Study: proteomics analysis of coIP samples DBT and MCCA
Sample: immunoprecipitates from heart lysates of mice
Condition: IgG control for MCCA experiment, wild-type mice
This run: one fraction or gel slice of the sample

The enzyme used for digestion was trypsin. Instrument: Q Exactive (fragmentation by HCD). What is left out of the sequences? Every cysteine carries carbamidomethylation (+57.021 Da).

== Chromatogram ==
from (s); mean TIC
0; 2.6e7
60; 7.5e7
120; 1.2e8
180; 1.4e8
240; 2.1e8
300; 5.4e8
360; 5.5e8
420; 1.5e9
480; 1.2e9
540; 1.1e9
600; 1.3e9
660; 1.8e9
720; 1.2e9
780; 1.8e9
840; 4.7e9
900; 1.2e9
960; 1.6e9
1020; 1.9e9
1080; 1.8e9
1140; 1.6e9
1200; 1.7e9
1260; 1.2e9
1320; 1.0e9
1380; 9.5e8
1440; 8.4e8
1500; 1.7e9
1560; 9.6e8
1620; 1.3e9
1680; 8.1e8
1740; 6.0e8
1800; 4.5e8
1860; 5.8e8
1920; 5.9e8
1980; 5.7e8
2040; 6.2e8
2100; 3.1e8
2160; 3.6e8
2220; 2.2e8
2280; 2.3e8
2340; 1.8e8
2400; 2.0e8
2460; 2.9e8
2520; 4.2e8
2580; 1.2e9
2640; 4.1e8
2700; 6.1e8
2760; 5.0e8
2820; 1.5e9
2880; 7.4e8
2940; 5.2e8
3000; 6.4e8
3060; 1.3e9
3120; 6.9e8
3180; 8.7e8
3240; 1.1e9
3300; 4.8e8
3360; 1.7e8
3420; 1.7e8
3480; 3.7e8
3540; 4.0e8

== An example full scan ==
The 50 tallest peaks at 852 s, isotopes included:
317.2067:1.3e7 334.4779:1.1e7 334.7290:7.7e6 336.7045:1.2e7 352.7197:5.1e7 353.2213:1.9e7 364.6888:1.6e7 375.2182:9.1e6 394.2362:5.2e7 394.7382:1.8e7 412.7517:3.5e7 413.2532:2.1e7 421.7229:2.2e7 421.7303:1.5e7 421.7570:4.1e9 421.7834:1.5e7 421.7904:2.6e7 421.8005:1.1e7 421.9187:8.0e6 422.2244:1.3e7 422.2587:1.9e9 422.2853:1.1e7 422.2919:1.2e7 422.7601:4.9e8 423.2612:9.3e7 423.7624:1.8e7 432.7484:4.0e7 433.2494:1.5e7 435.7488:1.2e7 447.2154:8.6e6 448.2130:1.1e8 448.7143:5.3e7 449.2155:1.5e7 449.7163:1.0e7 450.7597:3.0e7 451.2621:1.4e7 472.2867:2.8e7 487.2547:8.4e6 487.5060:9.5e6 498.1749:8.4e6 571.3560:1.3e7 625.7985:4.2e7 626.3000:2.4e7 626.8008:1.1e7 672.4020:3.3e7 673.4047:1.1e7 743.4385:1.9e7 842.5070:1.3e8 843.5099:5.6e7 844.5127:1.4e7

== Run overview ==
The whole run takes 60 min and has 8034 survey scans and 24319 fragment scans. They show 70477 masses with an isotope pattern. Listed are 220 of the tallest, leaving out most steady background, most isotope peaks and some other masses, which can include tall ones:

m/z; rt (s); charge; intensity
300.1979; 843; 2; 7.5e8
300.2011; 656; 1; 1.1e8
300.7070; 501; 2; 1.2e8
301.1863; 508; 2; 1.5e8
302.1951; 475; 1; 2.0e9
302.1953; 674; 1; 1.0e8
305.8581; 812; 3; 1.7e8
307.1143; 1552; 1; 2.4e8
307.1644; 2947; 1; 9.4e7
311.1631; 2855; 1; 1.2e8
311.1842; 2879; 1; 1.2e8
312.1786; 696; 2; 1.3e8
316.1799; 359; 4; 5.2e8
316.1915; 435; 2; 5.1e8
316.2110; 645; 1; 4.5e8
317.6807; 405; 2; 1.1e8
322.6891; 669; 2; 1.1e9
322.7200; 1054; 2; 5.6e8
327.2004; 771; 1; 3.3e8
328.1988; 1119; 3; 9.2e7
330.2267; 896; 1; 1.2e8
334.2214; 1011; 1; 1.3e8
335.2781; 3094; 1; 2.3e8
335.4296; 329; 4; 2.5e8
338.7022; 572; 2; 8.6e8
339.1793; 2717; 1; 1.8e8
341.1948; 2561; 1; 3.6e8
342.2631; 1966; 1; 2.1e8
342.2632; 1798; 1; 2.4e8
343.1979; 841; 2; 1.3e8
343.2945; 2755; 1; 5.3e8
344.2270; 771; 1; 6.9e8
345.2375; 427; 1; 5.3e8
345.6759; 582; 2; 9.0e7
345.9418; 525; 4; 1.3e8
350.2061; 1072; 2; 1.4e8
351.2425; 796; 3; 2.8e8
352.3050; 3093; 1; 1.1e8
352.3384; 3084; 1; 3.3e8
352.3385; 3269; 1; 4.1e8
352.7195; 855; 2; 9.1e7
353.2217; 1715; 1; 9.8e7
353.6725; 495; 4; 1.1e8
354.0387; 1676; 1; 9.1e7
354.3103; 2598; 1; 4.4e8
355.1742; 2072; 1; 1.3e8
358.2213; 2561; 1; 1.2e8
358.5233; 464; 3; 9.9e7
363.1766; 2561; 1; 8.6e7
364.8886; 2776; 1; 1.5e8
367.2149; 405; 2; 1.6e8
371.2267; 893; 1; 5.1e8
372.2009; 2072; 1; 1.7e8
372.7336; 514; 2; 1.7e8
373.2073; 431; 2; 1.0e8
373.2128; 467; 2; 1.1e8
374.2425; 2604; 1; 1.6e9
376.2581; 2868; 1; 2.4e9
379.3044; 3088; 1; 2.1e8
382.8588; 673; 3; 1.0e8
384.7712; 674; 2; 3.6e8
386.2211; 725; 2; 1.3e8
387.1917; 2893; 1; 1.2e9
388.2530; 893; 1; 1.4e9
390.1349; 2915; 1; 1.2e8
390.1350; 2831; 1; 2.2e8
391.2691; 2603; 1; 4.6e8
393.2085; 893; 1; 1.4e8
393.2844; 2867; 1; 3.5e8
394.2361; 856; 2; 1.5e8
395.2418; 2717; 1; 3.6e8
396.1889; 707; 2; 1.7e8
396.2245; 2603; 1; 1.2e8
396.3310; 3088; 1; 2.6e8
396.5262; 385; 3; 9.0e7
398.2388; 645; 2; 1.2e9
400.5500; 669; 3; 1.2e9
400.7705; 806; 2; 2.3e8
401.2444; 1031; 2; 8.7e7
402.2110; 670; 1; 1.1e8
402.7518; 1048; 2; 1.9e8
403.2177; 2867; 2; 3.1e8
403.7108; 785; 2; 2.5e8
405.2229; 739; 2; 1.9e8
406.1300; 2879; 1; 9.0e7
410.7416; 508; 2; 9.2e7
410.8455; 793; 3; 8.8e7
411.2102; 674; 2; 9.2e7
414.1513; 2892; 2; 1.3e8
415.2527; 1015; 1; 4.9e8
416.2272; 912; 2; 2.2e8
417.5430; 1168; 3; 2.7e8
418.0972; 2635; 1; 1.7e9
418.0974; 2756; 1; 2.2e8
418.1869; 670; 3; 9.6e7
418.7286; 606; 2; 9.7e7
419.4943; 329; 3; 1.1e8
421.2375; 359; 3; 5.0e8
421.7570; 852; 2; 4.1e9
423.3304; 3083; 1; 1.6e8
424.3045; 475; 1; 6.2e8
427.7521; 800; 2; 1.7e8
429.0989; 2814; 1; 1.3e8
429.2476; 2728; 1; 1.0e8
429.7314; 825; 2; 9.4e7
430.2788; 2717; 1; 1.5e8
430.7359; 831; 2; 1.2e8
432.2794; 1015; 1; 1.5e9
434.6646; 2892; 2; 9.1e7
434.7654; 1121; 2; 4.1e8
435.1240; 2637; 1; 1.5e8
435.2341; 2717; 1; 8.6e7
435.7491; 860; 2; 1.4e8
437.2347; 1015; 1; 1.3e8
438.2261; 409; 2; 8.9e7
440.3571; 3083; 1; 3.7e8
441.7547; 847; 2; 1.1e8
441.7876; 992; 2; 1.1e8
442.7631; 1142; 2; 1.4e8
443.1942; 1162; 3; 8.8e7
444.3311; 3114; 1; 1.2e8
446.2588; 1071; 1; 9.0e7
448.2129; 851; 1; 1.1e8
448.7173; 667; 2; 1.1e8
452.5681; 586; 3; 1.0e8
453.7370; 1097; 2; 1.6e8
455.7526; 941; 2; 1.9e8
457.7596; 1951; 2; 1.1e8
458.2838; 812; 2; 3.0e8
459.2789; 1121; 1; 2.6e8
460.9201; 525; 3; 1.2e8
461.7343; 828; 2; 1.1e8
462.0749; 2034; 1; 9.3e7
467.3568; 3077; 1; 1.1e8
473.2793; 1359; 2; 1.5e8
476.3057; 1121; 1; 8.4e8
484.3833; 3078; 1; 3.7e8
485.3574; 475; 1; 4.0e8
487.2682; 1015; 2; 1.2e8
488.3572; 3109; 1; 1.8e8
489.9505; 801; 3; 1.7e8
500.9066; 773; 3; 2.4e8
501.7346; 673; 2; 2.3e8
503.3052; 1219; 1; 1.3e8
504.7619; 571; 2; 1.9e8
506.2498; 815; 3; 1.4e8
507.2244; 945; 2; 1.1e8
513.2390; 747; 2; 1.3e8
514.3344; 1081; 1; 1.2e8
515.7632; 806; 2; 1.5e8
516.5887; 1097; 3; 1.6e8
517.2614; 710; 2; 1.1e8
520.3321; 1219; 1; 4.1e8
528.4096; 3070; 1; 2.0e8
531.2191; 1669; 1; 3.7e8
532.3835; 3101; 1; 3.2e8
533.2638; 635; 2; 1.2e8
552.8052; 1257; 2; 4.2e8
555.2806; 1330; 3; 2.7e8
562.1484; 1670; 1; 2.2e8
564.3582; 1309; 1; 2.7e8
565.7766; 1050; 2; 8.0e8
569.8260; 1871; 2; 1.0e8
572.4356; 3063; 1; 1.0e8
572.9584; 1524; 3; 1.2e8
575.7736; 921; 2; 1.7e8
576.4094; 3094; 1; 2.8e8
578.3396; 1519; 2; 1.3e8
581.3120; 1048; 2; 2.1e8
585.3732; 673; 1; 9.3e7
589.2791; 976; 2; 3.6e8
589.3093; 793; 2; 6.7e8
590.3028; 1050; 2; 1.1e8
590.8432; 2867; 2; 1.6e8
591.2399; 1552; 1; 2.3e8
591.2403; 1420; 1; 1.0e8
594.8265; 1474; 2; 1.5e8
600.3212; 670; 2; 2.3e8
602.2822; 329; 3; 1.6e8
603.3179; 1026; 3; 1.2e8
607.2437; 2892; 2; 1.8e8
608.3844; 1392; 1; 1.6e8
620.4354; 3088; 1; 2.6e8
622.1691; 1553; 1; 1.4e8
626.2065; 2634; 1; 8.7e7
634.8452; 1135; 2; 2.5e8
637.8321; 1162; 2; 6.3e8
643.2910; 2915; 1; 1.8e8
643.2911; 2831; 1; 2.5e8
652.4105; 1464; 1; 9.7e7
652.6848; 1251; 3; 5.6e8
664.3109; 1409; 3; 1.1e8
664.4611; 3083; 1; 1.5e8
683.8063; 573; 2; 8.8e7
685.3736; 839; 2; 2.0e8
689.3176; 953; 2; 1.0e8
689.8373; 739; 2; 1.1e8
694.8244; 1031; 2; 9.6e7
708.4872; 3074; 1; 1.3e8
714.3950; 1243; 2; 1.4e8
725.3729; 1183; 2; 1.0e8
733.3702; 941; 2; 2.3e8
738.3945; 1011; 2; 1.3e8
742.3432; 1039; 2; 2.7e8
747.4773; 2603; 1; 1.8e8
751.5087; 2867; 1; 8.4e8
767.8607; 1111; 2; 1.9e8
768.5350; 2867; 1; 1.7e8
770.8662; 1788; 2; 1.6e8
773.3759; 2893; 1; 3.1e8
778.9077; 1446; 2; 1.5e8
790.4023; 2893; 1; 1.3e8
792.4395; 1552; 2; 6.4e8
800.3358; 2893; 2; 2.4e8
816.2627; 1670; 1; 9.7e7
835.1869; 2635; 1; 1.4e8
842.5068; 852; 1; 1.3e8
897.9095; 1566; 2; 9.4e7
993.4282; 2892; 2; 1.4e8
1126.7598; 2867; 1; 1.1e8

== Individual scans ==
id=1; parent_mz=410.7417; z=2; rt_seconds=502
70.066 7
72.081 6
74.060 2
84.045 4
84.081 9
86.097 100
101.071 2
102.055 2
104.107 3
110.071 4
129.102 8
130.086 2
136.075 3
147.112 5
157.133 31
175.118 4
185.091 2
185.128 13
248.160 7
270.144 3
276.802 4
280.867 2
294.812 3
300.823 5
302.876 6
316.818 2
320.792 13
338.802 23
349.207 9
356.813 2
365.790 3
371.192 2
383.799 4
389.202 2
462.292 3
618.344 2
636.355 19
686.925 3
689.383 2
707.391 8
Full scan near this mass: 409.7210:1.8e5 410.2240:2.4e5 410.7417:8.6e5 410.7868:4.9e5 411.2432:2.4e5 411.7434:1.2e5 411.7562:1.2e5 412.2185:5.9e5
Best match: LASSLTTK
How sure: very strong
Protein: Cytochrome b-c1 complex subunit 2, mitochondrial (Uqcrc2, Q9DB77)
Labelled peaks: {"immonium L/I": 86.097, "a2": 157.133, "y6": 636.355, "b2": 185.128, "y3": 349.207, "immonium K-NH3": 84.081, "y1-H2O": 129.102, "y7": 707.391, "y2": 248.160, "y1": 147.112, "y4": 462.292, "y7-H2O": 689.383, "immonium T": 74.060, "y1-NH3": 130.086, "y6-H2O": 618.344, "internal SSLT": 389.202}

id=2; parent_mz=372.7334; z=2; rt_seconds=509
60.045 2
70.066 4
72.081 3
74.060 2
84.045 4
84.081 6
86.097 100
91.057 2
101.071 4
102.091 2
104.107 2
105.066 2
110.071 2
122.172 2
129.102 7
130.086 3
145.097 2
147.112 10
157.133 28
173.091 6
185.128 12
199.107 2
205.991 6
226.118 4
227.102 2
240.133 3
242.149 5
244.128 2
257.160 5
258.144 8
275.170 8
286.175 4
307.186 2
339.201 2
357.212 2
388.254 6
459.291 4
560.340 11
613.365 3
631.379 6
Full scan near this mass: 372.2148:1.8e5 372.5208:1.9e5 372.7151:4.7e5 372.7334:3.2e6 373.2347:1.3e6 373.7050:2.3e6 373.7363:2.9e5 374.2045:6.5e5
Best match: LATALQK
How sure: very strong
Protein: Tropomyosin alpha-1 chain (Tpm1, P58771) (or a close relative)
Labelled peaks: {"immonium L/I": 86.097, "a2": 157.133, "b2": 185.128, "y5": 560.340, "y1": 147.112, "y2-NH3": 258.144, "y2": 275.170, "y1-H2O": 129.102, "y6": 631.379, "y3": 388.254, "internal AT": 173.091, "immonium K-NH3": 84.081, "y2-H2O": 257.160, "internal LQ": 242.149, "y4": 459.291, "immonium Q": 101.071, "internal ATA-H2O": 226.118, "immonium Q-NH3": 84.045, "b3": 286.175, "y1-NH3": 130.086, "y6-H2O": 613.365, "y6-H2O++": 307.186, "internal AT-CO": 145.097, "b4": 357.212, "immonium T": 74.060, "internal ATA": 244.128, "b4-H2O": 339.201}

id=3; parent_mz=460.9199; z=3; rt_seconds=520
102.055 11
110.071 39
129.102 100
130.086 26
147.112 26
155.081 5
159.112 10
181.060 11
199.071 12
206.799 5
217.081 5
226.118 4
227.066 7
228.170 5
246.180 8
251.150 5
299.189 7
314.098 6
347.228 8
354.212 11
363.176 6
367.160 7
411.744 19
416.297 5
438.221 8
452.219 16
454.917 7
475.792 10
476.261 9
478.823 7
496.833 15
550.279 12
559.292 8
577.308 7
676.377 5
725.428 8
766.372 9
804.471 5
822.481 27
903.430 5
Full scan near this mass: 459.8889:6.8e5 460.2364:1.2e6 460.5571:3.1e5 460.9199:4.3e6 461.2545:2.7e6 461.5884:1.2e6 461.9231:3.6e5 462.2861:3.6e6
Best match: EDSVKPGAHLTVK
How sure: very strong
Protein: Heterogeneous nuclear ribonucleoprotein A3 (Hnrnpa3, Q8BG05)
Labelled peaks: {"y1-H2O": 129.102, "immonium H": 110.071, "y8": 822.481, "y1-NH3": 130.086, "y1": 147.112, "y8++": 411.744, "b9-H2O++": 452.219, "y7-H2O++": 354.212, "a1": 102.055, "y9++": 475.792, "b8-H2O": 766.372, "internal PGAHL": 476.261, "y2": 246.180, "y7": 725.428, "y3": 347.228, "b2-H2O": 227.066, "internal PGAHLT": 577.308, "y5++": 299.189, "precursor-H2O+++": 454.917, "internal PGAH": 363.176, "b3-H2O": 314.098, "a2": 217.081, "internal PG": 155.081, "y8-H2O": 804.471, "internal HL": 251.150, "b9-H2O": 903.430, "y2-H2O": 228.170, "internal PGA": 226.118}

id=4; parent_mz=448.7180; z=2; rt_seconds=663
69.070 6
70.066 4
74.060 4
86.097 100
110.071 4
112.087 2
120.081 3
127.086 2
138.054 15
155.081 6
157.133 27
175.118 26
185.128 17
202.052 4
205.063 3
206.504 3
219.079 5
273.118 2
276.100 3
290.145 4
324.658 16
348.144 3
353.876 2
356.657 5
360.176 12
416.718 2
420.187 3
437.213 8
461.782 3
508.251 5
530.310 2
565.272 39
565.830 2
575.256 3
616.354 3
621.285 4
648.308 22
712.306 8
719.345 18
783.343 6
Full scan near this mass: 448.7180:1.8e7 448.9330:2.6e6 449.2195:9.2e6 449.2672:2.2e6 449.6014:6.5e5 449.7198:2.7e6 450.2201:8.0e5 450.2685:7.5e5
Best match: IAM(ox)GAFDR
How sure: very strong
Protein: Medium-chain specific acyl-CoA dehydrogenase, mitochondrial (Acadm, P45952)
Labelled peaks: {"immonium L/I": 86.097, "y5": 565.272, "a2": 157.133, "y1": 175.118, "y6-CH4SO": 648.308, "y7-CH4SO": 719.345, "b2": 185.128, "y6-CH4SO++": 324.658, "y3": 437.213, "y6": 712.306, "y7": 783.343, "y4": 508.251, "y6++": 356.657, "internal AM(ox)": 219.079, "y2": 290.145, "y6-NH3++": 348.144, "immonium F": 120.081, "internal M(ox)G": 205.063, "internal AM(ox)G": 276.100, "y3-NH3": 420.187, "y2-NH3": 273.118, "precursor-CH4SO++": 416.718, "immonium R-NH3": 112.087}

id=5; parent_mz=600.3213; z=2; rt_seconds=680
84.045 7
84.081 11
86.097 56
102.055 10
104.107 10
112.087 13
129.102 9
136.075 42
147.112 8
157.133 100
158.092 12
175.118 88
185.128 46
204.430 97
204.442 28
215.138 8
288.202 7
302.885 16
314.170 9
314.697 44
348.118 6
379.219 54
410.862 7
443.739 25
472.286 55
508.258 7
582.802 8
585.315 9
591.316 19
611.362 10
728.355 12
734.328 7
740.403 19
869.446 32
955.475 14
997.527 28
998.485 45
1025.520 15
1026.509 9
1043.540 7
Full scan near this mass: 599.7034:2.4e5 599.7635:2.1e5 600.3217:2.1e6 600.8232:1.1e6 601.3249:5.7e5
Best match: ALEEERPSLR
How sure: very strong
Protein: Ribonuclease inhibitor (Rnh1, Q91VI7)
Labelled peaks: {"a2": 157.133, "y1": 175.118, "immonium L/I": 86.097, "y4": 472.286, "y6++": 379.219, "b2": 185.128, "y8-NH3": 998.485, "y5++": 314.697, "y7-NH3": 869.446, "a9": 997.527, "y7++": 443.739, "y6-NH3": 740.403, "precursor-H2O++": 591.316, "b9": 1025.520, "immonium R-NH3": 112.087, "y1-NH3": 158.092, "b6": 728.355, "y5-NH3": 611.362, "immonium E": 102.055, "b3": 314.170, "y8++": 508.258, "immonium E-H2O": 84.045, "y2": 288.202}

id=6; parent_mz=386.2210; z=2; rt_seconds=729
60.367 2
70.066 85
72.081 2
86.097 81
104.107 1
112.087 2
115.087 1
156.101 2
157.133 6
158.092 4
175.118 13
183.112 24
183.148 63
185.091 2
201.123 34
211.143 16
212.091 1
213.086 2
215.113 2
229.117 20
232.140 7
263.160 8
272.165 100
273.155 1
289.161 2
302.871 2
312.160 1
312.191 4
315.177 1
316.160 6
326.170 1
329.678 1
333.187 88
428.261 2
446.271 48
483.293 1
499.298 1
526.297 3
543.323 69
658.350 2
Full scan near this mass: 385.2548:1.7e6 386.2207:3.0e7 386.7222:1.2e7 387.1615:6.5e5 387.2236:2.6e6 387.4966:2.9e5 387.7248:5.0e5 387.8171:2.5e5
Best match: LDPITGR
How sure: very strong
Protein: Heterogeneous nuclear ribonucleoprotein D0 (Hnrnpd, Q60668)
Labelled peaks: {"y5++": 272.165, "y3": 333.187, "immonium P": 70.066, "immonium L/I": 86.097, "y5": 543.323, "internal PI-CO": 183.148, "y4": 446.271, "a2": 201.123, "b2": 229.117, "internal PI": 211.143, "y1": 175.118, "y5-H2O++": 263.160, "y2": 232.140, "y3-NH3": 316.160, "internal PIT": 312.191, "y1-NH3": 158.092, "y5-NH3": 526.297, "internal DP-CO": 185.091, "y4-H2O": 428.261, "y6": 658.350, "y2-NH3": 215.113, "immonium R-NH3": 112.087, "internal DP": 213.086, "y6++": 329.678, "y3-H2O": 315.177, "b3": 326.170}

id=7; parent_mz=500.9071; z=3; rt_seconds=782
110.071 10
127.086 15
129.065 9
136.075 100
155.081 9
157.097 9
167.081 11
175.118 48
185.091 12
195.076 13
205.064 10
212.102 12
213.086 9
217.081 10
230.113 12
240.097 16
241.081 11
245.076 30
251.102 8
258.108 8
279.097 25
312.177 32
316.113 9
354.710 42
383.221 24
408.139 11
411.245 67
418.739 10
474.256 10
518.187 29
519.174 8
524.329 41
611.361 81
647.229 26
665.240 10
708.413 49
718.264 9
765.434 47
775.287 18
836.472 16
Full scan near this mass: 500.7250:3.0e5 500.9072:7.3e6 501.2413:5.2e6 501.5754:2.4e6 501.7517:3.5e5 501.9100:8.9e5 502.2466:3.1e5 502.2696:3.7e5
Best match: QEYDEAGPSIVHR
How sure: very strong
Protein: Actin, alpha cardiac muscle 1 (Actc1, P68033) (or a close relative)
Labelled peaks: {"immonium Y": 136.075, "y5": 611.361, "y3": 411.245, "y6": 708.413, "y1": 175.118, "y7": 765.434, "y6++": 354.710, "y4": 524.329, "y2": 312.177, "internal DE": 245.076, "b4-H2O": 518.187, "b5-H2O": 647.229, "internal YD": 279.097, "y7++": 383.221, "b7-H2O": 775.287, "b2-H2O": 240.097, "y8": 836.472, "internal GP-CO": 127.086, "internal PS": 185.091, "a2": 230.113, "internal PS-H2O": 167.081, "b2-NH3": 241.081, "internal EYD": 408.139, "internal DE-CO": 217.081, "y8++": 418.739, "immonium H": 110.071, "b5": 665.240, "y9-H2O++": 474.256, "internal GP": 155.081, "internal PS-CO": 157.097, "internal AG": 129.065, "internal DEA": 316.113, "b6-H2O": 718.264, "internal YD-CO": 251.102, "b2": 258.108, "b4-NH3": 519.174}

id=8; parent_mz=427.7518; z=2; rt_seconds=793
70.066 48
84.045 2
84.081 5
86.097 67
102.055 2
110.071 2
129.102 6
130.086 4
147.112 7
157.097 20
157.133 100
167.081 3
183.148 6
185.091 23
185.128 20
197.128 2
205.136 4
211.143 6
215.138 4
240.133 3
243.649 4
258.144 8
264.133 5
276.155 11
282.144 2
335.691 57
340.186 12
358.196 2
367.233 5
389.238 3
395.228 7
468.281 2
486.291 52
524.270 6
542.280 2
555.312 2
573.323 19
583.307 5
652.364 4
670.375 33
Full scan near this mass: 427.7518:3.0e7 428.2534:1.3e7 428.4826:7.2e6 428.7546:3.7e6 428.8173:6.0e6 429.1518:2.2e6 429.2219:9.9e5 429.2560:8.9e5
Best match: ALPSPIEK
How sure: very strong
Protein: Ig-like domain-containing protein (Q9D8L4)
Labelled peaks: {"a2": 157.133, "immonium L/I": 86.097, "y6++": 335.691, "y4": 486.291, "immonium P": 70.066, "y6": 670.375, "internal PS": 185.091, "b2": 185.128, "internal PS-CO": 157.097, "y5": 573.323, "internal PIE": 340.186, "y2": 276.155, "y2-H2O": 258.144, "y1": 147.112, "internal LPSP": 395.228, "y1-H2O": 129.102, "internal PSPIE": 524.270, "internal LP": 211.143, "internal LP-CO": 183.148, "internal PSP-H2O": 264.133, "immonium K-NH3": 84.081, "y1-NH3": 130.086, "y4++": 243.649, "y6-H2O": 652.364, "y3": 389.238, "internal PS-H2O": 167.081, "immonium E": 102.055, "internal PSP": 282.144, "immonium E-H2O": 84.045, "y4-H2O": 468.281, "y5-H2O": 555.312}

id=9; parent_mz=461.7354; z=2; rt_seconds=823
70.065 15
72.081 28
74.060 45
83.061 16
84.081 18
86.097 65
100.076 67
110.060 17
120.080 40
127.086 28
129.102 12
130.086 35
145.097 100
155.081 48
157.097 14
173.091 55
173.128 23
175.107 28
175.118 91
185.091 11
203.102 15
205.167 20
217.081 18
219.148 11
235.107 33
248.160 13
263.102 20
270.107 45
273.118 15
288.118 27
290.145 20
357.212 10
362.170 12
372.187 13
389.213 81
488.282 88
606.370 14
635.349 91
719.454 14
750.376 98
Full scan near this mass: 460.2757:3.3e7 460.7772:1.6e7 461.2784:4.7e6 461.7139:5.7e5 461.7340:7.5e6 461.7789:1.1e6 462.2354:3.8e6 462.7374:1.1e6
Best match: ATDFVVDR
How sure: very strong
Protein: Isocitrate dehydrogenase [NADP], mitochondrial (Idh2, P54071)
Labelled peaks: {"a2": 145.097, "y6": 750.376, "y5": 635.349, "y1": 175.118, "y4": 488.282, "y3": 389.213, "b2": 173.091, "b2-H2O": 155.081, "immonium T": 74.060, "b3-H2O": 270.107, "immonium F": 120.080, "internal DF-CO": 235.107, "immonium V": 72.081, "b3": 288.118, "internal DF": 263.102, "y2": 290.145, "internal TD": 217.081, "y2-NH3": 273.118, "y3-NH3": 372.187, "internal DFV": 362.170}

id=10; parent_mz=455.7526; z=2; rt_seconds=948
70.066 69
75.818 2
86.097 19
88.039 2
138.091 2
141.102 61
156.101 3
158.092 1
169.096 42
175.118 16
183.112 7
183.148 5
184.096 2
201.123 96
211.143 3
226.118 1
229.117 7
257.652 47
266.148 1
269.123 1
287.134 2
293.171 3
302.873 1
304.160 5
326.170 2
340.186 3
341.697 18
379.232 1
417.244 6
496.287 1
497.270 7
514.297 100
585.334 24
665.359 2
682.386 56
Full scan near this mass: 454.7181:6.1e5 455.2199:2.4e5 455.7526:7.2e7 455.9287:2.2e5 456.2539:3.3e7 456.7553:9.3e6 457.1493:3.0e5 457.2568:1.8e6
Best match: DLPAPIER
How sure: very strong
Protein: Immunoglobulin heavy constant gamma 2A (Ighg2a, P01865) (or a close relative)
Labelled peaks: {"y4": 514.297, "a2": 201.123, "immonium P": 70.066, "internal PA-CO": 141.102, "y6": 682.386, "y4++": 257.652, "internal PA": 169.096, "y5": 585.334, "immonium L/I": 86.097, "y6++": 341.697, "y1": 175.118, "b2": 229.117, "y4-NH3": 497.270, "y3": 417.244, "internal LP-CO": 183.148, "y2": 304.160, "internal LP": 211.143, "y5++": 293.171, "internal PIE": 340.186, "y2-NH3": 287.134, "y6-NH3": 665.359, "b3": 326.170, "a1": 88.039, "internal PAP": 266.148, "y1-NH3": 158.092, "y4-H2O": 496.287, "internal LPAP": 379.232}

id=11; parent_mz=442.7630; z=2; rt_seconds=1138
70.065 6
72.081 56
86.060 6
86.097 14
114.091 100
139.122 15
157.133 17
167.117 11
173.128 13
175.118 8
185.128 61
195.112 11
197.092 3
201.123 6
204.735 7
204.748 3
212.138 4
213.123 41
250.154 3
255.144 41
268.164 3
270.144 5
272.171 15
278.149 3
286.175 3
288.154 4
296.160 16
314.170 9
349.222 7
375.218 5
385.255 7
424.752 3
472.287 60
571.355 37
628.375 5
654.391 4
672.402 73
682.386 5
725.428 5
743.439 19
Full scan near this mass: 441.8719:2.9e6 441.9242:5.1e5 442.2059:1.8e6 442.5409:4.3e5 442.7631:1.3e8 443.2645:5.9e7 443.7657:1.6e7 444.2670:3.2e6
Best match: (ac)-VATVSLPR
How sure: moderate
Protein: Trypsin (P00761, Sus scrofa), a common contaminant, if the peptide is right
Labelled peaks: {"a1": 114.091, "y6": 672.402, "a2": 185.128, "y4": 472.287, "immonium V": 72.081, "b2": 213.123, "y2-NH3": 255.144, "y5": 571.355, "y7": 743.439, "b3-H2O": 296.160, "y2": 272.171, "immonium L/I": 86.097, "internal TV-CO": 173.128, "b2-H2O": 195.112, "b3": 314.170, "y1": 175.118, "y3": 385.255, "immonium P": 70.065, "internal TV": 201.123, "y7-H2O": 725.428, "internal TVS-H2O": 270.144, "internal TVS": 288.154, "y6-H2O": 654.391, "a3": 286.175}

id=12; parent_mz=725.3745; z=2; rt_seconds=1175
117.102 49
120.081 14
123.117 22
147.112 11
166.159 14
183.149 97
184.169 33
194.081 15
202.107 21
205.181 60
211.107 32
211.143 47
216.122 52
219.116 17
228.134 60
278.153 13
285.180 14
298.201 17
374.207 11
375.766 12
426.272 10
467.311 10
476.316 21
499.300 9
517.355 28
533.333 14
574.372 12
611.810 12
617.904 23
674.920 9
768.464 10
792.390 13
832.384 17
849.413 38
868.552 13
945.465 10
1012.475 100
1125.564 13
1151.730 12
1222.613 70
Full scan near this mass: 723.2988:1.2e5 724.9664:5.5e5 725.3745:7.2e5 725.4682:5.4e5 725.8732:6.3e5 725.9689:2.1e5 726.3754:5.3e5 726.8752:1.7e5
Best match: VQPIYGGTNEIMK
How sure: very strong
Protein: Long-chain specific acyl-CoA dehydrogenase, mitochondrial (Acadl, P51174)
Labelled peaks: {"y9": 1012.475, "y11": 1222.613, "b2": 228.134, "y8": 849.413, "b2-NH3": 211.107, "y8-NH3": 832.384, "y2": 278.153, "y7": 792.390, "y10": 1125.564, "y11++": 611.810, "y1": 147.112, "y3-NH3": 374.207}

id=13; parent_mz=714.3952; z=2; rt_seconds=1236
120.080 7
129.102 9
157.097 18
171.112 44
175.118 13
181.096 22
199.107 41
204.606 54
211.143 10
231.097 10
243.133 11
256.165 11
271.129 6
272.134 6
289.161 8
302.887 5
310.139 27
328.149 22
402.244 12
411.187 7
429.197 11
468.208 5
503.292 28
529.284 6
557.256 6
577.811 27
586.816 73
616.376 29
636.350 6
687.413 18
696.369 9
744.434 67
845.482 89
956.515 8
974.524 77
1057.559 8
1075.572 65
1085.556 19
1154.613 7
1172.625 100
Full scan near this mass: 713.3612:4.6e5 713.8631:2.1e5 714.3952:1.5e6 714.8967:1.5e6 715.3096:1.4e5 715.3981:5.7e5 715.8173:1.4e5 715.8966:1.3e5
Best match: VGVPTETGALTLNR
How sure: very strong
Protein: 3-ketoacyl-CoA thiolase, mitochondrial (Acaa2, Q8BWT1)
Labelled peaks: {"y11": 1172.625, "y8": 845.482, "y9": 974.524, "y11++": 586.816, "y7": 744.434, "y10": 1075.572, "internal PT-CO": 171.112, "internal PT": 199.107, "y5": 616.376, "y4": 503.292, "y11-H2O++": 577.811, "internal PTE-H2O": 310.139, "internal PT-H2O": 181.096, "internal PTE": 328.149, "b2": 157.097, "y6": 687.413, "y1": 175.118, "y3": 402.244, "internal PTET": 429.197, "b3": 256.165, "internal TE": 231.097, "a2": 129.102, "y2": 289.161, "y9-H2O": 956.515, "y10-H2O": 1057.559, "y11-H2O": 1154.613, "y10-H2O++": 529.284, "internal PTETGA": 557.256, "y12++": 636.350, "y2-NH3": 272.134}

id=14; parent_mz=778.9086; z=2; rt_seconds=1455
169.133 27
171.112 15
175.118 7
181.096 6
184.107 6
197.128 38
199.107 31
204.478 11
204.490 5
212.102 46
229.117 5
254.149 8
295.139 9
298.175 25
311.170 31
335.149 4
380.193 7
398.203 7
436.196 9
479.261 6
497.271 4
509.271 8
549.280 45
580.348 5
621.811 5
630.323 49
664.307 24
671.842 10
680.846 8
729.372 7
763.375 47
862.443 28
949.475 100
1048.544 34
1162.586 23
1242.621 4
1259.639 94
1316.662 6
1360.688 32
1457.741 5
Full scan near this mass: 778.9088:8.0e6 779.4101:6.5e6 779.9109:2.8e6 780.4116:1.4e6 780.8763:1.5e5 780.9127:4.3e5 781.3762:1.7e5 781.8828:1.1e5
Best match: VPTPNVSVVDLTCR
How sure: very strong
Protein: Glyceraldehyde-3-phosphate dehydrogenase (Gapdh, P16858) (or a close relative)
Labelled peaks: {"y8": 949.475, "y11": 1259.639, "y11++": 630.323, "y6": 763.375, "internal PN": 212.102, "y4": 549.280, "b2": 197.128, "y9": 1048.544, "y12": 1360.688, "internal PT": 199.107, "internal PNV": 311.170, "y7": 862.443, "a2": 169.133, "b3": 298.175, "y5": 664.307, "y10": 1162.586, "internal PT-CO": 171.112, "y12-H2O++": 671.842, "y3": 436.196, "y12++": 680.846, "b5": 509.271, "y1": 175.118, "internal PNVS": 398.203, "y13++": 729.372, "internal PT-H2O": 181.096, "internal PN-CO": 184.107, "internal DL": 229.117, "y13": 1457.741, "y11-NH3++": 621.811, "internal PNVSV": 497.271, "y2": 335.149, "y11-NH3": 1242.621}

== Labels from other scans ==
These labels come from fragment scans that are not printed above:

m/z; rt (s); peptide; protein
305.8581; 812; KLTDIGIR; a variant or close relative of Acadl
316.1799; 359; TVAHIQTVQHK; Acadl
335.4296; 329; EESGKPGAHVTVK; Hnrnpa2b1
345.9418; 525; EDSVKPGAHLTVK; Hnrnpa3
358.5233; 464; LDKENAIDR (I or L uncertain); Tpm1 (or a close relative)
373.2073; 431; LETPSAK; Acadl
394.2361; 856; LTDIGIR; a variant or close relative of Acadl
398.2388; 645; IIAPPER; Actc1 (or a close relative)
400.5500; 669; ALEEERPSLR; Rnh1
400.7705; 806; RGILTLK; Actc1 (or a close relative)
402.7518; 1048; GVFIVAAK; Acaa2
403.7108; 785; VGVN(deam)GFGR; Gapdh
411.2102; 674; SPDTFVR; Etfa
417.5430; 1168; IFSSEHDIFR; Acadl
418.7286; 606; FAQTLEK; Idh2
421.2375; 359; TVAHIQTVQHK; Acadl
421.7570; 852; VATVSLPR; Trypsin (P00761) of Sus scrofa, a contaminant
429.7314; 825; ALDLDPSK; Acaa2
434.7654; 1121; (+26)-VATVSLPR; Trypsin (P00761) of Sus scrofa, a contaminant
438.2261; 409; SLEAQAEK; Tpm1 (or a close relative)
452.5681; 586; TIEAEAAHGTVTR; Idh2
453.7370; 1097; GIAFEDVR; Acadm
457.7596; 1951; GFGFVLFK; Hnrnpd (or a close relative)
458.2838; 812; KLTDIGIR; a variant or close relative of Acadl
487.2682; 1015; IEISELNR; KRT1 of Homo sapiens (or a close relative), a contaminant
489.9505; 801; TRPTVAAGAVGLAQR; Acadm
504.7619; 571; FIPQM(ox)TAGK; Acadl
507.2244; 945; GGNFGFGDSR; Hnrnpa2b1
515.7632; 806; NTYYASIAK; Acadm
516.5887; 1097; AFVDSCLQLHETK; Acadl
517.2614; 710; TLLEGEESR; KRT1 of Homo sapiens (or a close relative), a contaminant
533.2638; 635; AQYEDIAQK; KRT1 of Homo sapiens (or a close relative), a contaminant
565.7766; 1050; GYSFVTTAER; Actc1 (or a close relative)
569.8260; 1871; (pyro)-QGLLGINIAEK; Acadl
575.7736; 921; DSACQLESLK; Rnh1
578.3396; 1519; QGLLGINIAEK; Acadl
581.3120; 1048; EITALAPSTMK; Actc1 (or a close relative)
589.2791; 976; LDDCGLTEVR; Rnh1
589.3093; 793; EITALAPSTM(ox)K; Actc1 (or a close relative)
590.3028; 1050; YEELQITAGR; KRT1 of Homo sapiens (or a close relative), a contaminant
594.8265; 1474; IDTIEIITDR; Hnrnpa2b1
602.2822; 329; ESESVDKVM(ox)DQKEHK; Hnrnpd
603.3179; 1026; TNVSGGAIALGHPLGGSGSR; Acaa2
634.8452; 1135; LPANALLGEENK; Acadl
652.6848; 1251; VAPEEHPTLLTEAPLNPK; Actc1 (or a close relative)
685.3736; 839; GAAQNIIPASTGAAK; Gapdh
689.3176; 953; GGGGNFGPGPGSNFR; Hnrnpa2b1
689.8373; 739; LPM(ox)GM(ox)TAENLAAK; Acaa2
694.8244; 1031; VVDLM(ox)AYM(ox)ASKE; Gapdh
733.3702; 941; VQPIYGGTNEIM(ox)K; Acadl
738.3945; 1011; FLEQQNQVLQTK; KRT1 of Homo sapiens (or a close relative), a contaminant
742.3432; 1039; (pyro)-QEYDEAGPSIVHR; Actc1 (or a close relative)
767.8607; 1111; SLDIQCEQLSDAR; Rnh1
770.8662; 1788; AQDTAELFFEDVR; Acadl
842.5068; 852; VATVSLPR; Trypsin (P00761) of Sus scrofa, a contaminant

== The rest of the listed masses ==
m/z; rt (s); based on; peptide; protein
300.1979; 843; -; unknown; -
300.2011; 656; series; likely an ethoxylated polymer, one of a series 44.026 Da apart in neutral mass; -
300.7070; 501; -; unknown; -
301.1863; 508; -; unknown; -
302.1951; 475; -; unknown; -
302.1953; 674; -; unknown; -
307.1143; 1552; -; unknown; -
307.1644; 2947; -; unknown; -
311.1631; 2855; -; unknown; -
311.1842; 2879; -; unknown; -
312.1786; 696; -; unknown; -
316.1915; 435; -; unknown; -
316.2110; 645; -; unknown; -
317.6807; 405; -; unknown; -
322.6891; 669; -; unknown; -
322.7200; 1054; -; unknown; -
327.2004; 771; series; likely an ethoxylated polymer, one of a series 44.026 Da apart in neutral mass; -
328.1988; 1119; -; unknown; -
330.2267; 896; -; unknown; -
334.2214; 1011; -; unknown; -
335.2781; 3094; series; likely an ethoxylated polymer, one of a series 44.026 Da apart in neutral mass; -
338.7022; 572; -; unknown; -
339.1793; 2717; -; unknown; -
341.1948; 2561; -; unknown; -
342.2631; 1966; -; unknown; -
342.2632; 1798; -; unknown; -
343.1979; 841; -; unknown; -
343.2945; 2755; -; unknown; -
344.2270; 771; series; likely an ethoxylated polymer, one of a series 44.026 Da apart in neutral mass; -
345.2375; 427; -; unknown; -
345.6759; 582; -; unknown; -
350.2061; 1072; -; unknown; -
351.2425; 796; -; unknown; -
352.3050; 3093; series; likely an ethoxylated polymer, one of a series 44.026 Da apart in neutral mass; -
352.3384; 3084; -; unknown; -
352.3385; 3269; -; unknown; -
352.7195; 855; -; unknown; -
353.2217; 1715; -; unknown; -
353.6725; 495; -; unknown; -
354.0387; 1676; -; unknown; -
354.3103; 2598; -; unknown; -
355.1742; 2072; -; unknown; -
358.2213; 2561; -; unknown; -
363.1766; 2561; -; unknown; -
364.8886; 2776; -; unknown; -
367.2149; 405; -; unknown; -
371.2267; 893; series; likely an ethoxylated polymer, one of a series 44.026 Da apart in neutral mass; -
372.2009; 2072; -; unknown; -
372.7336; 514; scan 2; LATALQK; Tpm1 (or a close relative)
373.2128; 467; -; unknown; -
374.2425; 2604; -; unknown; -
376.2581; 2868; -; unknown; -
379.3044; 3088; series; likely an ethoxylated polymer, one of a series 44.026 Da apart in neutral mass; -
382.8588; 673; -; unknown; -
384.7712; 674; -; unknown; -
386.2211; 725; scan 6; LDPITGR; Hnrnpd
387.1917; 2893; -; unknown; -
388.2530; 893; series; likely an ethoxylated polymer, one of a series 44.026 Da apart in neutral mass; -
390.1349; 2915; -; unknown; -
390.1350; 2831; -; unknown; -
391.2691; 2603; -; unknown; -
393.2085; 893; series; likely an ethoxylated polymer, one of a series 44.026 Da apart in neutral mass; -
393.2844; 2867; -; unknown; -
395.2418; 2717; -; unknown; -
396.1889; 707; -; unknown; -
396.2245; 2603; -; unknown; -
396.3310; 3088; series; likely an ethoxylated polymer, one of a series 44.026 Da apart in neutral mass; -
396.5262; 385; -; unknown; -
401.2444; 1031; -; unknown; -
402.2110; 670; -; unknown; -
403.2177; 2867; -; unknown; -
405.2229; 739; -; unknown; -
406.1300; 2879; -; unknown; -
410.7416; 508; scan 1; LASSLTTK; Uqcrc2
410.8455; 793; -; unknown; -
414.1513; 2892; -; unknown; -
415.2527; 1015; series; likely an ethoxylated polymer, one of a series 44.026 Da apart in neutral mass; -
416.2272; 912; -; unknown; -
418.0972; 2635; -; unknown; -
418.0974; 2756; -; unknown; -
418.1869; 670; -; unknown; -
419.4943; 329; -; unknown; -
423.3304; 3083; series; likely an ethoxylated polymer, one of a series 44.026 Da apart in neutral mass; -
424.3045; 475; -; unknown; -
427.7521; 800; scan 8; ALPSPIEK; Ig-like domain-containing protein (Q9D8L4)
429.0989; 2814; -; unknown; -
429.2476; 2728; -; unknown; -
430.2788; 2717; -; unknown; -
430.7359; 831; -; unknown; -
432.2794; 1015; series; likely an ethoxylated polymer, one of a series 44.026 Da apart in neutral mass; -
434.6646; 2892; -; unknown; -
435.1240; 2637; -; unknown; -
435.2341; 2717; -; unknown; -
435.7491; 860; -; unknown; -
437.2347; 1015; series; likely an ethoxylated polymer, one of a series 44.026 Da apart in neutral mass; -
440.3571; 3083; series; likely an ethoxylated polymer, one of a series 44.026 Da apart in neutral mass; -
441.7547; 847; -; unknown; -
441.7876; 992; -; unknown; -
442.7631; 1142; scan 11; (ac)-VATVSLPR (uncertain); Trypsin (P00761) of Sus scrofa, a contaminant, if the peptide is right
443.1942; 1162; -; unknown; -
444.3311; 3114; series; likely an ethoxylated polymer, one of a series 44.026 Da apart in neutral mass; -
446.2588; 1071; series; likely an ethoxylated polymer, one of a series 44.026 Da apart in neutral mass; -
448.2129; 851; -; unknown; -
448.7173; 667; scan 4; IAM(ox)GAFDR; Acadm
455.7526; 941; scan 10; DLPAPIER; Ighg2a (or a close relative)
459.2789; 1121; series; likely an ethoxylated polymer, one of a series 44.026 Da apart in neutral mass; -
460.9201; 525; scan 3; EDSVKPGAHLTVK; Hnrnpa3
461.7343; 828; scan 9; ATDFVVDR; Idh2
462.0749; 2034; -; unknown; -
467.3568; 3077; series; likely an ethoxylated polymer, one of a series 44.026 Da apart in neutral mass; -
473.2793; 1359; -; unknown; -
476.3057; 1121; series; likely an ethoxylated polymer, one of a series 44.026 Da apart in neutral mass; -
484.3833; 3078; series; likely an ethoxylated polymer, one of a series 44.026 Da apart in neutral mass; -
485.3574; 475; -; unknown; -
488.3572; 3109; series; likely an ethoxylated polymer, one of a series 44.026 Da apart in neutral mass; -
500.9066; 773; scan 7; QEYDEAGPSIVHR; Actc1 (or a close relative)
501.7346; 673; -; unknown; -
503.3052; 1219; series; likely an ethoxylated polymer, one of a series 44.026 Da apart in neutral mass; -
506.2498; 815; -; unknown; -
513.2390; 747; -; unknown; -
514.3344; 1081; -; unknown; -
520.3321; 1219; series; likely an ethoxylated polymer, one of a series 44.026 Da apart in neutral mass; -
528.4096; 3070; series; likely an ethoxylated polymer, one of a series 44.026 Da apart in neutral mass; -
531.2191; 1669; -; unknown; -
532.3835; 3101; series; likely an ethoxylated polymer, one of a series 44.026 Da apart in neutral mass; -
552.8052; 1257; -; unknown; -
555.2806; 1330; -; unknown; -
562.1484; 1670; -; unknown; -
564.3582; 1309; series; likely an ethoxylated polymer, one of a series 44.026 Da apart in neutral mass; -
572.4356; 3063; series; likely an ethoxylated polymer, one of a series 44.026 Da apart in neutral mass; -
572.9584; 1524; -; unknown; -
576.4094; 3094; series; likely an ethoxylated polymer, one of a series 44.026 Da apart in neutral mass; -
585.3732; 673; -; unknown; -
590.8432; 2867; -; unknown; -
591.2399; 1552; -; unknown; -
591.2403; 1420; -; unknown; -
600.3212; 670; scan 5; ALEEERPSLR; Rnh1
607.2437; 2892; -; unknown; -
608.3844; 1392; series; likely an ethoxylated polymer, one of a series 44.026 Da apart in neutral mass; -
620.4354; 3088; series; likely an ethoxylated polymer, one of a series 44.026 Da apart in neutral mass; -
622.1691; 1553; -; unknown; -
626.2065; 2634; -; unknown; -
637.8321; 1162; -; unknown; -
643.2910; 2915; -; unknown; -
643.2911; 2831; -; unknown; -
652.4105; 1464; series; likely an ethoxylated polymer, one of a series 44.026 Da apart in neutral mass; -
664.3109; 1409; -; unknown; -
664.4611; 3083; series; likely an ethoxylated polymer, one of a series 44.026 Da apart in neutral mass; -
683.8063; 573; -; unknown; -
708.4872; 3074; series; likely an ethoxylated polymer, one of a series 44.026 Da apart in neutral mass; -
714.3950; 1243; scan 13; VGVPTETGALTLNR; Acaa2
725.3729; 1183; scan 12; VQPIYGGTNEIMK; Acadl
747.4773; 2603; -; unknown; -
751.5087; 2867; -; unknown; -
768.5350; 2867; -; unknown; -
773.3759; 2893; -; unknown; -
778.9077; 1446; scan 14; VPTPNVSVVDLTCR; Gapdh (or a close relative)
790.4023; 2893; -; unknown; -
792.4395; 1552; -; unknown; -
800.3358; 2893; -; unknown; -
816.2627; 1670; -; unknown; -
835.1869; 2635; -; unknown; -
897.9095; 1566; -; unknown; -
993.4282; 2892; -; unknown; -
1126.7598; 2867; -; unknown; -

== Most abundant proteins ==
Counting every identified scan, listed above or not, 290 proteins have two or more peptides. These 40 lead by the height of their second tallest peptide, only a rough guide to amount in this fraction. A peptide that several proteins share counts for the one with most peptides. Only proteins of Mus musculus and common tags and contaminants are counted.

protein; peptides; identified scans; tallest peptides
Actin, alpha cardiac muscle 1 (Actc1, P68033) (or a close relative); 45; 184; 1.2e9 8.0e8 6.7e8
Ribonuclease inhibitor (Rnh1, Q91VI7); 19; 70; 1.2e9 3.6e8 2.6e8
Long-chain specific acyl-CoA dehydrogenase, mitochondrial (Acadl, P51174); 40; 203; 5.2e8 2.7e8 2.5e8
Glyceraldehyde-3-phosphate dehydrogenase (Gapdh, P16858); 39; 111; 3.4e8 2.5e8 2.0e8
Immunoglobulin heavy constant gamma 2A (Ighg2a, P01865) (or a close relative); 28; 91; 2.1e8 1.9e8 7.0e7
Medium-chain specific acyl-CoA dehydrogenase, mitochondrial (Acadm, P45952); 28; 81; 1.7e8 1.6e8 1.5e8
Heterogeneous nuclear ribonucleoproteins A2/B1 (Hnrnpa2b1, O88569); 42; 118; 2.5e8 1.5e8 1.1e8
3-ketoacyl-CoA thiolase, mitochondrial (Acaa2, Q8BWT1); 45; 113; 1.9e8 1.4e8 1.2e8
Heterogeneous nuclear ribonucleoprotein D0 (Hnrnpd, Q60668); 25; 60; 1.6e8 1.3e8 1.1e8
Keratin, type II cytoskeletal 1 (KRT1, P04264, Homo sapiens), a common contaminant; 50; 148; 1.3e8 1.2e8 1.2e8
Isocitrate dehydrogenase [NADP], mitochondrial (Idh2, P54071); 29; 69; 1.1e8 1.0e8 9.7e7
Tropomyosin alpha-1 chain (Tpm1, P58771); 48; 118; 1.7e8 9.9e7 8.9e7
Keratin, type I cytoskeletal 10 (KRT10, P13645, Homo sapiens), a common contaminant; 36; 74; 1.7e8 7.8e7 7.0e7
Cytochrome b-c1 complex subunit 2, mitochondrial (Uqcrc2, Q9DB77); 23; 69; 9.2e7 7.7e7 7.5e7
Trypsin (P00761, Sus scrofa), a common contaminant; 14; 73; 4.1e9 6.9e7 3.5e7
Heterogeneous nuclear ribonucleoprotein A3 (Hnrnpa3, Q8BG05); 36; 92; 1.3e8 6.6e7 5.3e7
Heterogeneous nuclear ribonucleoprotein A/B (Hnrnpab, Q99020); 18; 35; 6.7e7 5.7e7 3.5e7
ADP/ATP translocase 1 (Slc25a4, P48962); 19; 30; 6.0e7 5.4e7 2.6e7
Elongation factor Tu, mitochondrial (Tufm, Q8BFR5); 30; 55; 6.4e7 4.9e7 4.3e7
Electron transfer flavoprotein subunit alpha, mitochondrial (Etfa, Q99LC5); 20; 40; 9.2e7 4.8e7 2.2e7
Acetyl-CoA acetyltransferase, mitochondrial (Acat1, Q8QZT1); 23; 43; 5.2e7 4.3e7 3.8e7
Isocitrate dehydrogenase [NAD] subunit, mitochondrial (Idh3b, Q91VA7); 22; 43; 5.8e7 3.9e7 3.8e7
Keratin, type I cytoskeletal 9 (KRT9, P35527, Homo sapiens), a common contaminant; 44; 83; 6.9e7 3.8e7 3.6e7
Trifunctional enzyme subunit beta, mitochondrial (Hadhb, Q99JY0); 28; 46; 4.5e7 3.8e7 2.7e7
Heterogeneous nuclear ribonucleoproteins C1/C2 (Hnrnpc, Q9Z204); 20; 40; 4.0e7 3.8e7 2.1e7
Heterogeneous nuclear ribonucleoprotein H3 (Hnrnph3, D3Z3N4); 11; 23; 5.4e7 3.2e7 2.4e7
Succinate--CoA ligase [ADP-forming] subunit beta, mitochondrial (Sucla2, Q9Z2I9); 26; 45; 3.3e7 3.0e7 3.0e7
Keratin, type II cytoskeletal 2 epidermal (KRT2, P35908, Homo sapiens), a common contaminant; 31; 49; 3.4e7 2.8e7 2.2e7
Citrate synthase, mitochondrial (Cs, Q9CZU6); 16; 26; 4.0e7 2.5e7 2.0e7
Keratin, type I cytoskeletal 14 (KRT14, P02533, Homo sapiens), a common contaminant; 28; 47; 2.9e7 2.3e7 1.9e7
Actin, cytoplasmic 2 (Actg1, P63260) (or a close relative); 5; 11; 3.2e7 2.3e7 1.1e7
Ig-like domain-containing protein (Q9D8L4); 15; 34; 1.7e8 2.2e7 1.0e7
Nucleolysin TIAR (Tial1, P70318); 13; 24; 2.5e7 2.1e7 8.8e6
Immunoglobulin kappa constant (Igkc, P01837); 6; 12; 5.6e7 2.1e7 1.2e7
Heterogeneous nuclear ribonucleoprotein A1 (Hnrnpa1, P49312); 14; 21; 2.9e7 2.0e7 1.4e7
Cytochrome b-c1 complex subunit 1, mitochondrial (Uqcrc1, Q9CZ13); 20; 27; 2.9e7 1.9e7 1.3e7
Creatine kinase M-type (Ckm, P07310); 17; 25; 2.0e7 1.9e7 8.4e6
Troponin T, cardiac muscle (Tnnt2, P50752); 10; 16; 2.0e7 1.9e7 1.4e7
Creatine kinase S-type, mitochondrial (Ckmt2, Q6P8J7); 21; 50; 6.7e7 1.7e7 1.6e7
Isocitrate dehydrogenase [NAD] subunit gamma 1, mitochondrial (Idh3g, P70404); 10; 13; 1.8e7 1.7e7 1.2e7